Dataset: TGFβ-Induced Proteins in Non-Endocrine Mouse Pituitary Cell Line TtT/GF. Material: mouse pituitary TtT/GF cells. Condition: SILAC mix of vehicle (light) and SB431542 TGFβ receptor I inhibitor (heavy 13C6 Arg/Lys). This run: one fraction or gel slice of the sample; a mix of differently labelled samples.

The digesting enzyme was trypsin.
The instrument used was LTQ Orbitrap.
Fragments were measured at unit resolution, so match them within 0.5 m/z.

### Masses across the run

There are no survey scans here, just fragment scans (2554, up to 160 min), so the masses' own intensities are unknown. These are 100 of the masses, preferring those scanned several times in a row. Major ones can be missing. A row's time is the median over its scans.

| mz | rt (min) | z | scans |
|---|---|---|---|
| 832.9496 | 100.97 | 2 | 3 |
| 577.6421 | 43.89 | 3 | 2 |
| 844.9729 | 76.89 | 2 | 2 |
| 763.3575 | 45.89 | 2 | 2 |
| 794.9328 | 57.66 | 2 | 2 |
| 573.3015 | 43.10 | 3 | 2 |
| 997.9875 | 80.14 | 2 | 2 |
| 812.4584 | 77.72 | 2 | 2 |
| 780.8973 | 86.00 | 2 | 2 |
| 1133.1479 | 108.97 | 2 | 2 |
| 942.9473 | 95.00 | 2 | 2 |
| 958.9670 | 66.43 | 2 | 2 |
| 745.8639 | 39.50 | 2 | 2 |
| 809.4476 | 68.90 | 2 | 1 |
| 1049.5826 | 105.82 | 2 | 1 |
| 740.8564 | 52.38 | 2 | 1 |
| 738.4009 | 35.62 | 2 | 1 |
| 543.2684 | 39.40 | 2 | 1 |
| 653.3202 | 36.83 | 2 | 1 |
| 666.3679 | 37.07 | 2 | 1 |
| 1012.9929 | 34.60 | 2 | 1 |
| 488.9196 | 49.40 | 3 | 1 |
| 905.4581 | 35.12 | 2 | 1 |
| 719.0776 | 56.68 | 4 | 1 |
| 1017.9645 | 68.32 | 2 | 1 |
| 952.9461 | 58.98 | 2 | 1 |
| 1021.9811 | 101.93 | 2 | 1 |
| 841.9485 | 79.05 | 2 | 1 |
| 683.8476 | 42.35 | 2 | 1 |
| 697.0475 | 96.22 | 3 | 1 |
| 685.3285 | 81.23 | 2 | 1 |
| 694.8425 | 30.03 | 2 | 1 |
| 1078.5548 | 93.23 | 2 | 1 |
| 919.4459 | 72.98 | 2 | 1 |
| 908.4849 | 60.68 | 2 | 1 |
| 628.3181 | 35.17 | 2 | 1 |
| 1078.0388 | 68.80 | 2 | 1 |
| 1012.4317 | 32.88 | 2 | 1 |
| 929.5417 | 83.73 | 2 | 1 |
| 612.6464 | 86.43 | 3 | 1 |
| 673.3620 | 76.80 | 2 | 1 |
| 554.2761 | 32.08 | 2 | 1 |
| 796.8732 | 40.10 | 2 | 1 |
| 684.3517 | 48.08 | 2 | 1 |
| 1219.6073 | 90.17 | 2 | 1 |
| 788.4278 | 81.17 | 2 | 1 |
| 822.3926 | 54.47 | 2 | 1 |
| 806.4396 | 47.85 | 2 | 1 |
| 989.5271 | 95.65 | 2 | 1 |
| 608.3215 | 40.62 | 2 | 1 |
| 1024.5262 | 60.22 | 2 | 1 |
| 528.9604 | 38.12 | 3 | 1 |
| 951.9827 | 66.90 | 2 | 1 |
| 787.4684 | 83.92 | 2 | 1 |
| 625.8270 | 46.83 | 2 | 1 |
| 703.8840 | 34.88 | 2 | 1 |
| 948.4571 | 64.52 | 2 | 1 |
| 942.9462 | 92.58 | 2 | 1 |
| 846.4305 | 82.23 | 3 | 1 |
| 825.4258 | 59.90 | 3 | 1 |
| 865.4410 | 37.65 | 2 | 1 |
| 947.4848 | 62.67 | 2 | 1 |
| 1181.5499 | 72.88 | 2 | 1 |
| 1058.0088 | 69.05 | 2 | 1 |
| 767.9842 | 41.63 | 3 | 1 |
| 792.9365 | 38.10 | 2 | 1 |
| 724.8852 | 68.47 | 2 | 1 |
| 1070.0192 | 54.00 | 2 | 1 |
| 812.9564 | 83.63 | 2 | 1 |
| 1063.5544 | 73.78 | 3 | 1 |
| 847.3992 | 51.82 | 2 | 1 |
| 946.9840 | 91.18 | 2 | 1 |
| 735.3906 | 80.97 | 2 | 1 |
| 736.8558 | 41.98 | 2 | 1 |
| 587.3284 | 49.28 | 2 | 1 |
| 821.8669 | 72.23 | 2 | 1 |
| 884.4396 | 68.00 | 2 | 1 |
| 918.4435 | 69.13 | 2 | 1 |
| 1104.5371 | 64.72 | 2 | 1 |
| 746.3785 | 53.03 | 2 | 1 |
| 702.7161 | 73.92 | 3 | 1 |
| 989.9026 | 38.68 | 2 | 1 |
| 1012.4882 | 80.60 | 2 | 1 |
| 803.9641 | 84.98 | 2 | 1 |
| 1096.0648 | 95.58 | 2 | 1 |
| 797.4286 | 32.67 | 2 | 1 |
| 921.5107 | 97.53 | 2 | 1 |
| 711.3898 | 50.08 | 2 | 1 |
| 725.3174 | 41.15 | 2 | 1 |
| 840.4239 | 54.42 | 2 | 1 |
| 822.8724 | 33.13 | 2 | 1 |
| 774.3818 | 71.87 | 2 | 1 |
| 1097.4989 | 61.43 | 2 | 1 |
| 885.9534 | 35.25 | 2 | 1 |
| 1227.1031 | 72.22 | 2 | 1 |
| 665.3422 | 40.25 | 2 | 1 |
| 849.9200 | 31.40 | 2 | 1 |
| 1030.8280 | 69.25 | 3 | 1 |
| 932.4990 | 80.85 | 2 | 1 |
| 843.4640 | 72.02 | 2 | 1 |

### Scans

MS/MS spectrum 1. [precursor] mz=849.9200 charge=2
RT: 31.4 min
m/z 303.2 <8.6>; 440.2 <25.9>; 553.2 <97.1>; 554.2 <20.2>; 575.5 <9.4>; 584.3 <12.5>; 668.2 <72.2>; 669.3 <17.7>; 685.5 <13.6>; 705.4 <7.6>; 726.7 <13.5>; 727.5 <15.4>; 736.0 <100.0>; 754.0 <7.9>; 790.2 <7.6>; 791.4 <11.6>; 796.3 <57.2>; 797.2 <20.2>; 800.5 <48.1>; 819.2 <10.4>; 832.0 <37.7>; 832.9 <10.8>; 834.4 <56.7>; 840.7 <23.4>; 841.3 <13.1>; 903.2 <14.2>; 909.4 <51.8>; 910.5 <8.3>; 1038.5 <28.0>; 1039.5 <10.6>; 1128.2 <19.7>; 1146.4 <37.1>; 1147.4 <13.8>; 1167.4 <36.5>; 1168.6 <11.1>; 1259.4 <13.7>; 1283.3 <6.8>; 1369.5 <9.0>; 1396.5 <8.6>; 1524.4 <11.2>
Rank 1: VETSDEEIKDLHQR, probability 0.99
Source protein: Epoxide hydrolase 1 (Ephx1, Q9D379)
Peak identities:
- y2+, 303.2
- y3+, 440.2
- y4+, 553.2
- y4+ isotope, 554.2
- y9++, 584.3
- y5+, 668.2
- y5+ isotope, 669.3
- y11++, 685.5
- y12-H2O++, 726.7
- y12++, 736.0
- b13-H2O++, 754.0
- b7+, 790.2
- y13-H2O++, 791.4
- y6+, 796.3
- y6+ isotope, 797.2
- y13++, 800.5
- p-H2O++, 840.7
- b8+, 903.2
- y7+, 909.4
- y7+ isotope, 910.5
- y8+, 1038.5
- y8+ isotope, 1039.5
- b10+, 1146.4
- b10+ isotope, 1147.4
- y9+, 1167.4
- y9+ isotope, 1168.6
- b11+, 1259.4
- y11+, 1369.5
- b12+, 1396.5

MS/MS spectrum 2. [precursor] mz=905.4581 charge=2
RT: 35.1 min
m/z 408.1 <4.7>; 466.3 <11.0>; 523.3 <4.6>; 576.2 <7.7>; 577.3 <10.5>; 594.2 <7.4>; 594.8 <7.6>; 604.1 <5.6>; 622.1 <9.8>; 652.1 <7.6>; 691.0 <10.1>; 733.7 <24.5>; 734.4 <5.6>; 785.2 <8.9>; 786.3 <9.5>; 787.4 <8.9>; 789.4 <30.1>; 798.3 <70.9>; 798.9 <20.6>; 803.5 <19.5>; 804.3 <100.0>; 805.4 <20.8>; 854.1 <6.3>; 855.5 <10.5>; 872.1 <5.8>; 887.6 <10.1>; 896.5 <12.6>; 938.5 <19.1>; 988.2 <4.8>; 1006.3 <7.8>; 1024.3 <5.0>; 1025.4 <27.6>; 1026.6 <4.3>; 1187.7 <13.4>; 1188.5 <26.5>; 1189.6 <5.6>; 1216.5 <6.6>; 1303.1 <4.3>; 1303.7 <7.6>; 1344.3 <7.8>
Rank 1: VDEYDYSK[Label:13C(6)]PIQGQQK[Label:13C(6)], probability 0.99
Source protein: Succinate dehydrogenase [ubiquinone] flavoprotein subunit, mitochondrial (Sdha, Q8K2B3)
Peak identities:
- y4+, 466.3
- y5-H2O+, 576.2
- y10++, 594.8
- b5-H2O+, 604.1
- b5+, 622.1
- y12++, 733.7
- b6+, 785.2
- y7-H2O+, 786.3
- y13-H2O++, 789.4
- y13++, 798.3
- y7+, 804.3
- y7+ isotope, 805.4
- b7-H2O+, 854.1
- b7+, 872.1
- p-H2O++, 896.5
- y8+, 938.5
- b8-H2O+, 988.2
- b8+, 1006.3
- y9+, 1025.4
- y9+ isotope, 1026.6
- y10+, 1188.5
- y10+ isotope, 1189.6
- b10+, 1216.5
- y11+, 1303.7

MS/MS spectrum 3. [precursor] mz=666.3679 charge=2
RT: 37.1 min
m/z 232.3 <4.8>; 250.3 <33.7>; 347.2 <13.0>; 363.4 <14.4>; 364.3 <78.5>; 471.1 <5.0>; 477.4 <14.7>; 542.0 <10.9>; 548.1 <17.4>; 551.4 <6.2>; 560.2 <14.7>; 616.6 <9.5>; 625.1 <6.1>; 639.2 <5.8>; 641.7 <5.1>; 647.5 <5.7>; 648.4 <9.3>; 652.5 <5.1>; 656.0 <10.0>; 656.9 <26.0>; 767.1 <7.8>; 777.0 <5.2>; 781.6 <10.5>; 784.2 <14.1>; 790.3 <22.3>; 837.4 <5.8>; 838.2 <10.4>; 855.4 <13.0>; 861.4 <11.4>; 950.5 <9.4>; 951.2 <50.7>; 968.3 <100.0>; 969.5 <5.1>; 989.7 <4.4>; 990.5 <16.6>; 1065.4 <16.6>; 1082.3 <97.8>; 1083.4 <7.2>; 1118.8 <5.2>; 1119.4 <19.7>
Rank 1: VLEEANQAINPK[Label:13C(6)], probability 0.99
Source protein: Probable ATP-dependent RNA helicase DDX17 (Ddx17, Q501J6)
Peak identities:
- y2+, 250.3
- y3-NH3+, 347.2
- y3+, 364.3
- b4+, 471.1
- y4+, 477.4
- b5+, 542.0
- y5+, 548.1
- y10-H2O++, 551.4
- y10++, 560.2
- y11++, 616.6
- b6-NH3+, 639.2
- b6+, 656.0
- b7-NH3+, 767.1
- b7+, 784.2
- y7+, 790.3
- b8-H2O+, 837.4
- b8-NH3+, 838.2
- b8+, 855.4
- y8+, 861.4
- b9-H2O+, 950.5
- b9+, 968.3
- b9+ isotope, 969.5
- y9+, 990.5
- b10-NH3+, 1065.4
- b10+, 1082.3
- b10+ isotope, 1083.4
- y10+, 1119.4

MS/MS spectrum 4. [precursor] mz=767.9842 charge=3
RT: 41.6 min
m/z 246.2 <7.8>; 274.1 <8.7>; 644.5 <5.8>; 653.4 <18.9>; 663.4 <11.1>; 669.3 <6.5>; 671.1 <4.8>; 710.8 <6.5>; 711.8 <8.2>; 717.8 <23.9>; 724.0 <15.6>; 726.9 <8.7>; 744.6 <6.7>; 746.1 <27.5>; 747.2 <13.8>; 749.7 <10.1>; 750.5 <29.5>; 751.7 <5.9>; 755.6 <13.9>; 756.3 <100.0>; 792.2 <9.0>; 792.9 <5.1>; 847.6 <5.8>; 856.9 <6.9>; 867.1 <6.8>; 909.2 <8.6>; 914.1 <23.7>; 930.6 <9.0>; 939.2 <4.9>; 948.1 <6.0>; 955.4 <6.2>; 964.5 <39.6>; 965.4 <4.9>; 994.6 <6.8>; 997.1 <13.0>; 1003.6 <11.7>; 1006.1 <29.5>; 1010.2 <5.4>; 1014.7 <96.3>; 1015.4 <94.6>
Rank 1: C[Carbamidomethyl]LTTNEYDGHTTYPSHQYD, probability 0.99
Source protein: Flavin reductase (NADPH) (Blvrb, Q923D2)
Peak identities:
- b2+, 274.1
- y11++, 653.4
- b17+++, 669.3
- y12++, 710.8
- y6+, 746.1
- y6+ isotope, 747.2
- y13++, 792.2
- y14++, 856.9
- y7+, 909.2
- y15++, 914.1
- b16++, 939.2
- y16-H2O++, 955.4
- y16++, 964.5
- b8+, 997.1
- b17++, 1003.6
- y8+, 1010.2
- y17++, 1014.7

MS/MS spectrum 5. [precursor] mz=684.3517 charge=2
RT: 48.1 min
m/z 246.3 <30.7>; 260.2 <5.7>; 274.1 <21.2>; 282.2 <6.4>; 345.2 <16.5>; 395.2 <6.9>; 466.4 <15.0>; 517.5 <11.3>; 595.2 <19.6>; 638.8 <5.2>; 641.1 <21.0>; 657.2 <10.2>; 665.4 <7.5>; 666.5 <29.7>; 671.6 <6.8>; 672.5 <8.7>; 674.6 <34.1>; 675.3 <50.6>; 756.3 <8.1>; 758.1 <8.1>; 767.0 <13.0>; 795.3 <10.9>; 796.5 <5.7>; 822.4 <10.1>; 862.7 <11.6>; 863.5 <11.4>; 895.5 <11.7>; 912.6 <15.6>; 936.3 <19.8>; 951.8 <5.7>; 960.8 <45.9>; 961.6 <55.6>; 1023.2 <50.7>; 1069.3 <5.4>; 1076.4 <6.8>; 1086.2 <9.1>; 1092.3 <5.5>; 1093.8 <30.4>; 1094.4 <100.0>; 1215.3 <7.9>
Rank 1: C[Carbamidomethyl]IASNQVEALEK[Label:13C(6)], probability 0.99
Source protein: Leucine-rich PPR motif-containing protein, mitochondrial (Lrpprc, Q6PB66)
Peak identities:
- a2+, 246.3
- b2+, 274.1
- y2+, 282.2
- b3+, 345.2
- y3+, 395.2
- y4+, 466.4
- y5+, 595.2
- b6-NH3+, 657.2
- p-H2O++, 675.3
- b7-NH3+, 756.3
- y7+, 822.4
- y8+, 936.3
- y9+, 1023.2
- b10-NH3+, 1069.3
- y10-H2O+, 1076.4
- b10+, 1086.2
- y10+, 1094.4
- b11+, 1215.3

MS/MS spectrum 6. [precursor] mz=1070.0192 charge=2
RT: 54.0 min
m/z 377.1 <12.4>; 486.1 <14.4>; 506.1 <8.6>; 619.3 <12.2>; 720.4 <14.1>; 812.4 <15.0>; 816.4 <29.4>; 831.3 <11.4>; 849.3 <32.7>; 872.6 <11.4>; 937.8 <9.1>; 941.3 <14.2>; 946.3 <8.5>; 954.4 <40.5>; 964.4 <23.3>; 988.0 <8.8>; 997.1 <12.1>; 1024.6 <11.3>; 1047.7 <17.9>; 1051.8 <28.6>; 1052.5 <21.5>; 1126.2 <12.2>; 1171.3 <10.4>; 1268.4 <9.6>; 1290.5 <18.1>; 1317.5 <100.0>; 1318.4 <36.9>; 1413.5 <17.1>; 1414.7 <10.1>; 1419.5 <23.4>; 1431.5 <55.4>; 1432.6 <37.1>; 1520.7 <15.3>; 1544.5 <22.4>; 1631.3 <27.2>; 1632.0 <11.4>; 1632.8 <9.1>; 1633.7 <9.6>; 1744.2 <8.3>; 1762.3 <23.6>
Rank 1: AC[Carbamidomethyl]YLSINPQKDETLETEK, probability 0.99
Source protein: Alpha-centractin (Actr1a, P61164)
Peak identities:
- y3+, 377.1
- y4+, 506.1
- y5+, 619.3
- y6+, 720.4
- y14++, 816.4
- y7-H2O+, 831.3
- y7+, 849.3
- y8-H2O+, 946.3
- y16++, 954.4
- y8+, 964.4
- b17++, 997.1
- b11+, 1290.5
- y11+, 1317.5
- y11+ isotope, 1318.4
- y12-H2O+, 1413.5
- y12-H2O+ isotope, 1414.7
- b12+, 1419.5
- y12+, 1431.5
- y12+ isotope, 1432.6
- b13+, 1520.7
- y13+, 1544.5

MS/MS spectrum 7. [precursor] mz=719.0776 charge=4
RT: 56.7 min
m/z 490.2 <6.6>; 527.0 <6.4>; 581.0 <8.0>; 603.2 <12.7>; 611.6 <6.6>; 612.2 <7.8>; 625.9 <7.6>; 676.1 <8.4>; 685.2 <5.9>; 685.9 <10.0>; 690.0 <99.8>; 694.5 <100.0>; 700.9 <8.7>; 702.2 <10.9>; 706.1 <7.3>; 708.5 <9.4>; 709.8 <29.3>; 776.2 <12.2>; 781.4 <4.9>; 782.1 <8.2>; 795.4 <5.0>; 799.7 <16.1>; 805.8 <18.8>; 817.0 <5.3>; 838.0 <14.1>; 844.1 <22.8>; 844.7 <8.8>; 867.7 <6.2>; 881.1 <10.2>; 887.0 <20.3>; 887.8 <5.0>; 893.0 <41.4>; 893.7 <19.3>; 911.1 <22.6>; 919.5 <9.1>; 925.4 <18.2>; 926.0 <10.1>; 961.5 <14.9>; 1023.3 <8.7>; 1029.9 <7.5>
Rank 1: VPFDAATLHTSTAMAAQHGMDDDGTGQK, probability 0.99
Source protein: Gelsolin (Gsn, P13020)
Peak identities:
- y5+, 490.2
- b7+ or y7-H2O+, 702.2
- y15++, 781.4
- y16++, 817.0
- y17++, 867.7
- y26+++, 893.0
- y18++, 911.1
- b18++, 926.0
- y19++, 961.5
- y10+, 1023.3
- y20++, 1029.9

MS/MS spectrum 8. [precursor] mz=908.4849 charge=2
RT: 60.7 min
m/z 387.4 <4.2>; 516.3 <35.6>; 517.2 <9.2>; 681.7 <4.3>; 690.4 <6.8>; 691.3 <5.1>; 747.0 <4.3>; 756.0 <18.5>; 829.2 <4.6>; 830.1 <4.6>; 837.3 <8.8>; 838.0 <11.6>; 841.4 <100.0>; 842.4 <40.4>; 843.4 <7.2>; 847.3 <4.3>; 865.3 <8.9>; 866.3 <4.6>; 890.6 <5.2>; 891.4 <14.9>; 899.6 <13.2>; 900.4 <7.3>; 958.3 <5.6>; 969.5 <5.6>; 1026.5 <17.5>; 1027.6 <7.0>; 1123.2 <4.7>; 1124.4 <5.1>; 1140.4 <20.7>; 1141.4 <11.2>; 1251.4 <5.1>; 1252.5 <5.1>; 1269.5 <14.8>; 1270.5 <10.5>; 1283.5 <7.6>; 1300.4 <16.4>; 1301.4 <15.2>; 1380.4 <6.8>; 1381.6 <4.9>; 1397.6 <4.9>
Rank 1: AAYLQENGKPLDEVLR, probability 0.99
Source protein: Annexin A1 (Anxa1, P10107)
Peak identities:
- y4+, 516.3
- y4+ isotope, 517.2
- y12-H2O++, 690.4
- y13++ or b14-H2O++, 756.0
- b8-H2O+, 829.2
- y14++, 837.3
- y7+, 841.4
- y7+ isotope, 842.4
- b8+, 847.3
- p-H2O++, 899.6
- b9-NH3+, 958.3
- y8+, 969.5
- y9+, 1026.5
- y9+ isotope, 1027.6
- y10+, 1140.4
- y10+ isotope, 1141.4
- y11+, 1269.5
- y11+ isotope, 1270.5
- b12-NH3+, 1283.5
- y12+, 1397.6

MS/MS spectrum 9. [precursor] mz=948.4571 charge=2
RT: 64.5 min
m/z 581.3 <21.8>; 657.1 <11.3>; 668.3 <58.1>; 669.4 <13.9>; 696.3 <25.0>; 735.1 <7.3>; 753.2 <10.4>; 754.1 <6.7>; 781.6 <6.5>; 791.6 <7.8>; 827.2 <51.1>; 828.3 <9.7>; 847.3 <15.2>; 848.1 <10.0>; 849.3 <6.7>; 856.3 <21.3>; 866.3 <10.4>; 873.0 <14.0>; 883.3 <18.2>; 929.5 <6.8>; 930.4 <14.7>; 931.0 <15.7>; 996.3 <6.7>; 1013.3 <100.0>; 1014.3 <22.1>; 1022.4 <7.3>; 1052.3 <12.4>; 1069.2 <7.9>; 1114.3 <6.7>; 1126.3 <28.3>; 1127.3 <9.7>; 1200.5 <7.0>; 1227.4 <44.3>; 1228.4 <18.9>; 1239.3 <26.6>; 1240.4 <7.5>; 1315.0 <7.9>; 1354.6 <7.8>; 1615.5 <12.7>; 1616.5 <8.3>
Rank 1: IAENNDLLWMDYHQK[Label:13C(6)], probability 0.99
Source protein: Myc box-dependent-interacting protein 1 (Bin1, O08539)
Peak identities:
- y4+, 581.3
- b6+, 657.1
- y5+, 696.3
- b7-NH3+, 753.2
- y12++, 791.6
- y6+, 827.2
- y6+ isotope, 828.3
- y13-H2O++, 847.3
- y13++, 856.3
- b8-NH3+, 866.3
- b8+, 883.3
- y7-NH3+, 996.3
- y7+, 1013.3
- y7+ isotope, 1014.3
- b9-NH3+, 1052.3
- b9+, 1069.2
- y8+, 1126.3
- y8+ isotope, 1127.3
- b10+, 1200.5
- y9+, 1239.3
- y9+ isotope, 1240.4
- y10+, 1354.6
- b13+, 1615.5
- b13+ isotope, 1616.5

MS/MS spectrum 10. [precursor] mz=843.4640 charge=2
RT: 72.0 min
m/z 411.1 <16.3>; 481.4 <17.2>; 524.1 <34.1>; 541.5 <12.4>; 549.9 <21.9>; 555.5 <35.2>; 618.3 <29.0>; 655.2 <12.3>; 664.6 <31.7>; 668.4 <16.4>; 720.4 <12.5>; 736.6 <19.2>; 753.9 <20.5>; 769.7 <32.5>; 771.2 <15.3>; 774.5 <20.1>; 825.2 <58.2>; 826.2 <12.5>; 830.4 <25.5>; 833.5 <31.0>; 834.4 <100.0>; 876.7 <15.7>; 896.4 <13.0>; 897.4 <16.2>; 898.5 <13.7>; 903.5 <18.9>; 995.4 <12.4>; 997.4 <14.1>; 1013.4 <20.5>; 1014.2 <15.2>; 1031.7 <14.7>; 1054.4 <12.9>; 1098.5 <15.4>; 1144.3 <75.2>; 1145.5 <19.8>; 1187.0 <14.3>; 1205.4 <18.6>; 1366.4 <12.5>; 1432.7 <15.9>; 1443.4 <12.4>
Rank 1: ELDAIIQEGVHNITK[Label:13C(6)], probability 0.99
Source protein: ATP-dependent RNA helicase SUPV3L1, mitochondrial (Supv3l1, Q80YD1)
Peak identities:
- b4-H2O+, 411.1
- y4+, 481.4
- b5-H2O+, 524.1
- y5+, 618.3
- b6+, 655.2
- y7+, 774.5
- p-H2O++, 834.4
- y8+, 903.5
- y9-H2O+, 1013.4
- y9+, 1031.7
- y10+, 1144.3
- y10+ isotope, 1145.5
- b11+, 1205.4
- b13+, 1432.7

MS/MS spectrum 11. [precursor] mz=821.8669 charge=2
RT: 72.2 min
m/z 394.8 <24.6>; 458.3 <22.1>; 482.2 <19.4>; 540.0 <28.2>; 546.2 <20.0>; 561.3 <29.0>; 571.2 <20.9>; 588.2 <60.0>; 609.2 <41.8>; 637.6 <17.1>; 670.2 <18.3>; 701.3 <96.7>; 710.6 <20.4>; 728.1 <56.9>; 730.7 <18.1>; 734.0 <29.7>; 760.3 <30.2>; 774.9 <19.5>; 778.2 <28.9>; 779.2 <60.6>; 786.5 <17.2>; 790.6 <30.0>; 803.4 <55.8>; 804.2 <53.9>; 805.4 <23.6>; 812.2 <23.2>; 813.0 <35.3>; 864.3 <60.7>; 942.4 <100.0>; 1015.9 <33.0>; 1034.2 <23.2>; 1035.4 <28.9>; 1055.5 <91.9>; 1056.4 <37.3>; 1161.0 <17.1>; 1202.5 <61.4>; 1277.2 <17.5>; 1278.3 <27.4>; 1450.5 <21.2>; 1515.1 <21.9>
Rank 1: GMDHFLYGLSDEMK, probability 0.99
Source protein: Presequence protease, mitochondrial (Pitrm1, Q8K411)
Peak identities:
- b10++, 561.3
- b5-NH3+, 571.2
- b5+, 588.2
- y5+, 609.2
- y11++, 670.2
- b6+, 701.3
- y12++, 728.1
- y7+, 779.2
- p-H2O++, 813.0
- b7+, 864.3
- y8+, 942.4
- y9+, 1055.5
- y9+ isotope, 1056.4
- y10+, 1202.5

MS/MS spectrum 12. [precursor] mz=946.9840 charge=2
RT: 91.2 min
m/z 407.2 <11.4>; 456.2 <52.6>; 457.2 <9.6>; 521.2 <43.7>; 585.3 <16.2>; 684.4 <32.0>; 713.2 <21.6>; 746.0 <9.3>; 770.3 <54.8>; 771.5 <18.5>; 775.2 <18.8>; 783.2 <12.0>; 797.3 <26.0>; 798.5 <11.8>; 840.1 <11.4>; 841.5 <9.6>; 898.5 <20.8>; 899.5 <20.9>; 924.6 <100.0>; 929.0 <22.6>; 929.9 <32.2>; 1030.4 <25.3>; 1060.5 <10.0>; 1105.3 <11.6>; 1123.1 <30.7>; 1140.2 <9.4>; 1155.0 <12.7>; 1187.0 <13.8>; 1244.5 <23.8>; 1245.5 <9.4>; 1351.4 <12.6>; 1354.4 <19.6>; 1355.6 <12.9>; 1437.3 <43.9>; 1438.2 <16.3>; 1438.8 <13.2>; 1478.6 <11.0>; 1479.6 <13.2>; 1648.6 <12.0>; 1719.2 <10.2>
Rank 1: LVSWYTLMEGQEPIAR, probability 0.99
Source protein: Ubiquitin carboxyl-terminal hydrolase 15 (Usp15, Q8R5H1)
Peak identities:
- y4+, 456.2
- y4+ isotope, 457.2
- y5+, 585.3
- y6+, 713.2
- y7+, 770.3
- y13++, 797.3
- y8+, 899.5
- y9+, 1030.4
- y11+, 1244.5
- y11+ isotope, 1245.5

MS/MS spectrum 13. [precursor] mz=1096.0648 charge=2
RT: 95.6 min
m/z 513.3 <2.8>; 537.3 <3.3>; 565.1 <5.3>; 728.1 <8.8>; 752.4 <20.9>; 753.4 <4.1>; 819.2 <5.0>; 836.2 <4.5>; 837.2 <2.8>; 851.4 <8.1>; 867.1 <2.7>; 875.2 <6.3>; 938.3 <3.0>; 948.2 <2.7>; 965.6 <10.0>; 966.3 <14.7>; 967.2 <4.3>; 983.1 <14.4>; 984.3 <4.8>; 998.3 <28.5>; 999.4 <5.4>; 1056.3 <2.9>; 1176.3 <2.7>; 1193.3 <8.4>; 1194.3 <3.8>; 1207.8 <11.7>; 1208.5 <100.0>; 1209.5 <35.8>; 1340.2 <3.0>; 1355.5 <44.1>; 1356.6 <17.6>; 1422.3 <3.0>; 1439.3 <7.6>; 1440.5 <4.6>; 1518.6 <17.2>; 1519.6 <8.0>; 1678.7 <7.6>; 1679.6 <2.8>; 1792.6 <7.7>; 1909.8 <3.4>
Rank 1: LGVENC[Carbamidomethyl]YFPIFVSQAALEK[Label:13C(6)], probability 0.99
Source protein: Bifunctional glutamate/proline--tRNA ligase (Eprs1, Q8CGC7)
Peak identities:
- b5+, 513.3
- y5+, 537.3
- y7+, 752.4
- y7+ isotope, 753.4
- b7-NH3+, 819.2
- b7+, 836.2
- b7+ isotope, 837.2
- y8+, 851.4
- b8-NH3+, 966.3
- b8-NH3+ isotope, 967.2
- b8+, 983.1
- y9+, 998.3
- y9+ isotope, 999.4
- b10-NH3+, 1176.3
- b10+, 1193.3
- b10+ isotope, 1194.3
- y11+, 1208.5
- y11+ isotope, 1209.5
- y12+, 1355.5
- y12+ isotope, 1356.6
- b12+, 1439.3
- b12+ isotope, 1440.5
- y13+, 1518.6
- y13+ isotope, 1519.6
- y14+, 1678.7
- y14+ isotope, 1679.6
- y15+, 1792.6
- b17+, 1909.8

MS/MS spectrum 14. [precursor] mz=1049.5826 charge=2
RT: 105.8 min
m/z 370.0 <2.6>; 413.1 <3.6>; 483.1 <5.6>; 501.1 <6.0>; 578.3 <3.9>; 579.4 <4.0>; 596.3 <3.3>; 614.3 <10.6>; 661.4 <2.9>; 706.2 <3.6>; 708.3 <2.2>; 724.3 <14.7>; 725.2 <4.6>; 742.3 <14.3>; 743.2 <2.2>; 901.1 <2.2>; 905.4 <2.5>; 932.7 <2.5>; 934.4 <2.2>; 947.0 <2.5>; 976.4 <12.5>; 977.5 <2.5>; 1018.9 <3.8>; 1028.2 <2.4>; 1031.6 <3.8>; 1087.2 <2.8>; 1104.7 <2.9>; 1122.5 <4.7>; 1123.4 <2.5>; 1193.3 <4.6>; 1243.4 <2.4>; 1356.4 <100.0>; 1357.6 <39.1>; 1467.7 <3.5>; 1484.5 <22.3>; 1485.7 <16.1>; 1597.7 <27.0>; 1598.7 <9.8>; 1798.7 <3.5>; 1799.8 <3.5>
Rank 1: TSQAILQPVLAAEDFTIFK[Label:13C(6)], probability 0.90
Source protein: Cilia- and flagella-associated protein 36 (Cfap36, Q8C6E0)
Peak identities:
- b4-H2O+, 370.0
- y3+, 413.1
- b5-H2O+, 483.1
- b5+, 501.1
- b6-H2O+, 596.3
- b6+, 614.3
- y5+, 661.4
- b7-H2O+, 724.3
- b7+, 742.3
- b7+ isotope, 743.2
- y7+, 905.4
- y8+, 976.4
- y8+ isotope, 977.5
- b11+, 1122.5
- b11+ isotope, 1123.4
- y12+, 1356.4
- y13-NH3+, 1467.7
- y13+, 1484.5
- y14+, 1597.7
- y14+ isotope, 1598.7
- b17+, 1798.7
- b17+ isotope, 1799.8

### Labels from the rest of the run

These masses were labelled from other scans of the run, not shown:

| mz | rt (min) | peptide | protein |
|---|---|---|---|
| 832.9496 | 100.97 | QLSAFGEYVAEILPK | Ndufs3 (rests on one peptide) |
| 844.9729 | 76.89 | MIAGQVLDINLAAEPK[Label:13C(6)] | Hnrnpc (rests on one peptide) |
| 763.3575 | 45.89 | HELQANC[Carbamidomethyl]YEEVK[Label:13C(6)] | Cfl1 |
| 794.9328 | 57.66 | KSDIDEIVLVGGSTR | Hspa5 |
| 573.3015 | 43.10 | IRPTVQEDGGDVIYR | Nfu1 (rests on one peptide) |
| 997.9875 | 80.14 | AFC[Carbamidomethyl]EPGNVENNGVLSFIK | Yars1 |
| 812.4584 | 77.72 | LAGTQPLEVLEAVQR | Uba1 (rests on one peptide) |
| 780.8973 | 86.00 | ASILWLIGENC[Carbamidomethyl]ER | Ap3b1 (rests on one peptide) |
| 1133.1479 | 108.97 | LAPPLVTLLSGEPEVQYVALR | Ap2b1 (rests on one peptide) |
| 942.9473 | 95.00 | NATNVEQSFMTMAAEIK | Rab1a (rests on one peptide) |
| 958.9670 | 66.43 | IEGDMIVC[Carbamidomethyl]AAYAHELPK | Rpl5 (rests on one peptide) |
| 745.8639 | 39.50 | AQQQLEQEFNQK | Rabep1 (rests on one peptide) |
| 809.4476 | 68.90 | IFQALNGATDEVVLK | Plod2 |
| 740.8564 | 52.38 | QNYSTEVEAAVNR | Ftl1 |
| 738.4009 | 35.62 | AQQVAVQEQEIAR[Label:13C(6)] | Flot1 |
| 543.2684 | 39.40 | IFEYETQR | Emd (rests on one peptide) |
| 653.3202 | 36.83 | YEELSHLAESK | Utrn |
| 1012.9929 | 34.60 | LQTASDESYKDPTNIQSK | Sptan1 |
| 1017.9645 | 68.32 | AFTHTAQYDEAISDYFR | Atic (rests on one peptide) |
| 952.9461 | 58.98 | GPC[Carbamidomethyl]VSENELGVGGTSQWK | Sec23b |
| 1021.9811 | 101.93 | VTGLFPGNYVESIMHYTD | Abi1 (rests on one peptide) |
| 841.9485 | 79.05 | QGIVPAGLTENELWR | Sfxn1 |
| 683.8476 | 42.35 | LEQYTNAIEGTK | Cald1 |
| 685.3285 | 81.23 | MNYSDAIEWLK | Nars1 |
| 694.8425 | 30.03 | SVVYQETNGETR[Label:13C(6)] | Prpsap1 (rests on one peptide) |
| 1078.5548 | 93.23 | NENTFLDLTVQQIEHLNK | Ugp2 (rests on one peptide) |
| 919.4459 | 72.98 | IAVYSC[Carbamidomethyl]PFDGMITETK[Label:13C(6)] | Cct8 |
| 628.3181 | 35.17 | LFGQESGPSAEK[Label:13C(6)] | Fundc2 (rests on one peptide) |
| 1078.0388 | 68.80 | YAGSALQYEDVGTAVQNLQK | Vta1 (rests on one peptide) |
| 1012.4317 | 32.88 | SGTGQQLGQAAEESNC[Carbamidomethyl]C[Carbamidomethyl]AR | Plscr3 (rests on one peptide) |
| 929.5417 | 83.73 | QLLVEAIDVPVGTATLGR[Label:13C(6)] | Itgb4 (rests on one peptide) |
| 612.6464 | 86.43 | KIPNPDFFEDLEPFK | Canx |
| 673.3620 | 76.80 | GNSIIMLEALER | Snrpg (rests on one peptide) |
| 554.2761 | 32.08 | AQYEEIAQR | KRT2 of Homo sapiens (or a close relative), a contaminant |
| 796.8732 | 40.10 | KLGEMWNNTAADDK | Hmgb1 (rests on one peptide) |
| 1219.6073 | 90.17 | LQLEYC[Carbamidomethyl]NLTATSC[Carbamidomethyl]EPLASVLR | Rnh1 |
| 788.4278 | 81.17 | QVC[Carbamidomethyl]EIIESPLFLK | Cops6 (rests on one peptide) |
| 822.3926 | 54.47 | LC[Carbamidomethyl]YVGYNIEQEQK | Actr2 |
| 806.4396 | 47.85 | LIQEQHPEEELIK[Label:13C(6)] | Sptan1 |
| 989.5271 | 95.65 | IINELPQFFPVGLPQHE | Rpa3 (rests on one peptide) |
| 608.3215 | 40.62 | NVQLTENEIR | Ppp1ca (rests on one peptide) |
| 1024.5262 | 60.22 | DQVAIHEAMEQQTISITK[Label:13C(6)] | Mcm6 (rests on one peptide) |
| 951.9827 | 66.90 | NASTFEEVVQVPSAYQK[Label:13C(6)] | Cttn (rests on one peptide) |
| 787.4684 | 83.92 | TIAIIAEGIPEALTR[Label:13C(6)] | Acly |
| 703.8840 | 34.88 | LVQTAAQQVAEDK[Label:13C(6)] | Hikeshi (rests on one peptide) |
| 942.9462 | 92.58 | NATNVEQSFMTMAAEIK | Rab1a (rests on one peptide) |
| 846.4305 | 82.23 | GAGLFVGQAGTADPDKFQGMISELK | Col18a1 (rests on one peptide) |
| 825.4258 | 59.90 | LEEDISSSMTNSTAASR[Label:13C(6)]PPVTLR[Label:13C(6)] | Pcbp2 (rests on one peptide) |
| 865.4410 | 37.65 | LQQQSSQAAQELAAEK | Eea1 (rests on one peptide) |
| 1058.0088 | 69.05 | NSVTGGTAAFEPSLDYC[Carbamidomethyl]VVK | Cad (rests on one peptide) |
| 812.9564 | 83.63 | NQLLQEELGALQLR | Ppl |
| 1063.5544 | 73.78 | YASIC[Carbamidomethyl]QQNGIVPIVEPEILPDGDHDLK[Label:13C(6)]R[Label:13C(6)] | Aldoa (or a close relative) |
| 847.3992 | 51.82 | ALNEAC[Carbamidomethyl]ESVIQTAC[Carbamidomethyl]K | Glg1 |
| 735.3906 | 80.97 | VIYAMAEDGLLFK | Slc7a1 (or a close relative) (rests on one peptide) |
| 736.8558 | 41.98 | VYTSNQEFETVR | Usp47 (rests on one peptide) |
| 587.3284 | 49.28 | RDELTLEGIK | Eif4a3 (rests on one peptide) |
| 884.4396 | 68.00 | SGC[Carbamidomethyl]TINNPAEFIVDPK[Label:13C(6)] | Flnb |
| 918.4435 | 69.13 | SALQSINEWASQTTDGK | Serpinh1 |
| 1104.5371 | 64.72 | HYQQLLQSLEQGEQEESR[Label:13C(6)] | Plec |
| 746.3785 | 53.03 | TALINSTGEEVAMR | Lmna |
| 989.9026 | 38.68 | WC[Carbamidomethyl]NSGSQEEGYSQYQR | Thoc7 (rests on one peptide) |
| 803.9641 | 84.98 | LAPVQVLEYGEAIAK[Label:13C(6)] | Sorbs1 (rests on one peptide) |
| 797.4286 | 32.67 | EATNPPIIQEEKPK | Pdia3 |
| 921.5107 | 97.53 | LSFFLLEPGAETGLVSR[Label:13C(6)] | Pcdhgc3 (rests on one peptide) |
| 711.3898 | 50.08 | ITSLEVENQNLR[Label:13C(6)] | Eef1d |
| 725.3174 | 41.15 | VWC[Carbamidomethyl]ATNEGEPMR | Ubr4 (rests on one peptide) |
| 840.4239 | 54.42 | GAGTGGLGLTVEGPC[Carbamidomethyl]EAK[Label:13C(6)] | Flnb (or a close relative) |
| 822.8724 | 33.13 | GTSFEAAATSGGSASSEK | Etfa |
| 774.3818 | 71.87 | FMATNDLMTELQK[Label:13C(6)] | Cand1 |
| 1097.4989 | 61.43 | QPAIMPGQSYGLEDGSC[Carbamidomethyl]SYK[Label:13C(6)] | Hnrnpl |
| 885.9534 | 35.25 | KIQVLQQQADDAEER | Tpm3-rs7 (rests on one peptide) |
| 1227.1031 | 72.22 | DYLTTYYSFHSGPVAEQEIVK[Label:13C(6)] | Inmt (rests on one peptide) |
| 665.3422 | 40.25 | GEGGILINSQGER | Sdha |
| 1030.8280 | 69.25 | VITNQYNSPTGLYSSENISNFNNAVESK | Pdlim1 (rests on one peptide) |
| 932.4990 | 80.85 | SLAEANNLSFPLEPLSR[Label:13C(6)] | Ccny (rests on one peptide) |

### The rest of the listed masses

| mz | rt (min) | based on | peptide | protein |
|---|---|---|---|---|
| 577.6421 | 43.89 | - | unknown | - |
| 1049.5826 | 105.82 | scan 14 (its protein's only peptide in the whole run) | TSQAILQPVLAAEDFTIFK[Label:13C(6)] | Cfap36 (rests on one peptide) |
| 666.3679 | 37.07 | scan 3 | VLEEANQAINPK[Label:13C(6)] | Ddx17 |
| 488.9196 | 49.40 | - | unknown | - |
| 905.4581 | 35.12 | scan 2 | VDEYDYSK[Label:13C(6)]PIQGQQK[Label:13C(6)] | Sdha |
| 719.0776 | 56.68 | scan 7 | VPFDAATLHTSTAMAAQHGMDDDGTGQK | Gsn |
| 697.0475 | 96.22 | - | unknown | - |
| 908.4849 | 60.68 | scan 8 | AAYLQENGKPLDEVLR | Anxa1 |
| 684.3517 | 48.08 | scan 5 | C[Carbamidomethyl]IASNQVEALEK[Label:13C(6)] | Lrpprc |
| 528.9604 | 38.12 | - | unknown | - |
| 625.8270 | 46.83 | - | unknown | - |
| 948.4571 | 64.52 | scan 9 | IAENNDLLWMDYHQK[Label:13C(6)] | Bin1 |
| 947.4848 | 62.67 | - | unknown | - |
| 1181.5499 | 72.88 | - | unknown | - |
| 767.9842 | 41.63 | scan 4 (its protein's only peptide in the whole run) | C[Carbamidomethyl]LTTNEYDGHTTYPSHQYD | Blvrb (rests on one peptide) |
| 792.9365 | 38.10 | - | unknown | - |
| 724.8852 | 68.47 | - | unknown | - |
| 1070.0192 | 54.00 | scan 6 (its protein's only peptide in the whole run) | AC[Carbamidomethyl]YLSINPQKDETLETEK | Actr1a (rests on one peptide) |
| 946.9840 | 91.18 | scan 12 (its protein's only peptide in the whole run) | LVSWYTLMEGQEPIAR | Usp15 (rests on one peptide) |
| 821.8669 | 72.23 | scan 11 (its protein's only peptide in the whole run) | GMDHFLYGLSDEMK | Pitrm1 (rests on one peptide) |
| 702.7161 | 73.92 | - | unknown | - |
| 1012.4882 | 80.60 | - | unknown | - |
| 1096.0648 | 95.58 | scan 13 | LGVENC[Carbamidomethyl]YFPIFVSQAALEK[Label:13C(6)] | Eprs1 |
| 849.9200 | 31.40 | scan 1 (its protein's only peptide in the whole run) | VETSDEEIKDLHQR | Ephx1 (rests on one peptide) |
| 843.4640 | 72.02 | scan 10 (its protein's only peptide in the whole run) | ELDAIIQEGVHNITK[Label:13C(6)] | Supv3l1 (rests on one peptide) |

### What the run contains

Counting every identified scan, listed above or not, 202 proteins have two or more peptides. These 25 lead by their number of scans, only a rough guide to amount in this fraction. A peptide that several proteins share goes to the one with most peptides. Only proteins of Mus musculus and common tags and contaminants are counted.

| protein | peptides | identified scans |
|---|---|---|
| Actin, cytoplasmic 2 (Actg1, P63260) (or a close relative) | 6 | 153 |
| Vimentin (Vim, P20152) | 9 | 113 |
| Alpha-enolase (Eno1, P17182) (or a close relative) | 2 | 37 |
| Plectin (Plec, Q9QXS1) | 16 | 24 |
| Talin-1 (Tln1, P26039) | 10 | 20 |
| Spectrin beta chain, non-erythrocytic 1 (Sptbn1, Q62261) | 9 | 20 |
| Filamin-A (Flna, Q8BTM8) | 9 | 20 |
| Heat shock cognate 71 kDa protein (Hspa8, P63017) | 7 | 20 |
| Endoplasmic reticulum chaperone BiP (Hspa5, P20029) | 6 | 20 |
| Filamin-B (Flnb, Q80X90) | 9 | 15 |
| Fibronectin (Fn1, P11276) | 8 | 14 |
| Spectrin alpha chain, non-erythrocytic 1 (Sptan1, P16546) | 8 | 14 |
| Myosin-9 (Myh9, Q8VDD5) | 6 | 14 |
| Endoplasmin (Hsp90b1, P08113) | 5 | 14 |
| Protein disulfide-isomerase A3 (Pdia3, P27773) | 6 | 12 |
| Alpha-actinin-4 (Actn4, P57780) | 7 | 11 |
| AHNAK nucleoprotein (Ahnak, E9Q616) | 7 | 11 |
| Bifunctional glutamate/proline--tRNA ligase (Eprs1, Q8CGC7) | 5 | 11 |
| Alpha-actinin-1 (Actn1, Q7TPR4) | 6 | 10 |
| Gelsolin (Gsn, P13020) | 4 | 10 |
| Calnexin (Canx, P35564) | 3 | 10 |
| Ras GTPase-activating-like protein IQGAP1 (Iqgap1, Q9JKF1) | 4 | 9 |
| Fructose-bisphosphate aldolase A (Aldoa, P05064) | 3 | 9 |
| Ribonuclease inhibitor (Rnh1, Q91VI7) | 3 | 9 |
| Collagen alpha-1(XII) chain (Col12a1, Q60847) | 4 | 8 |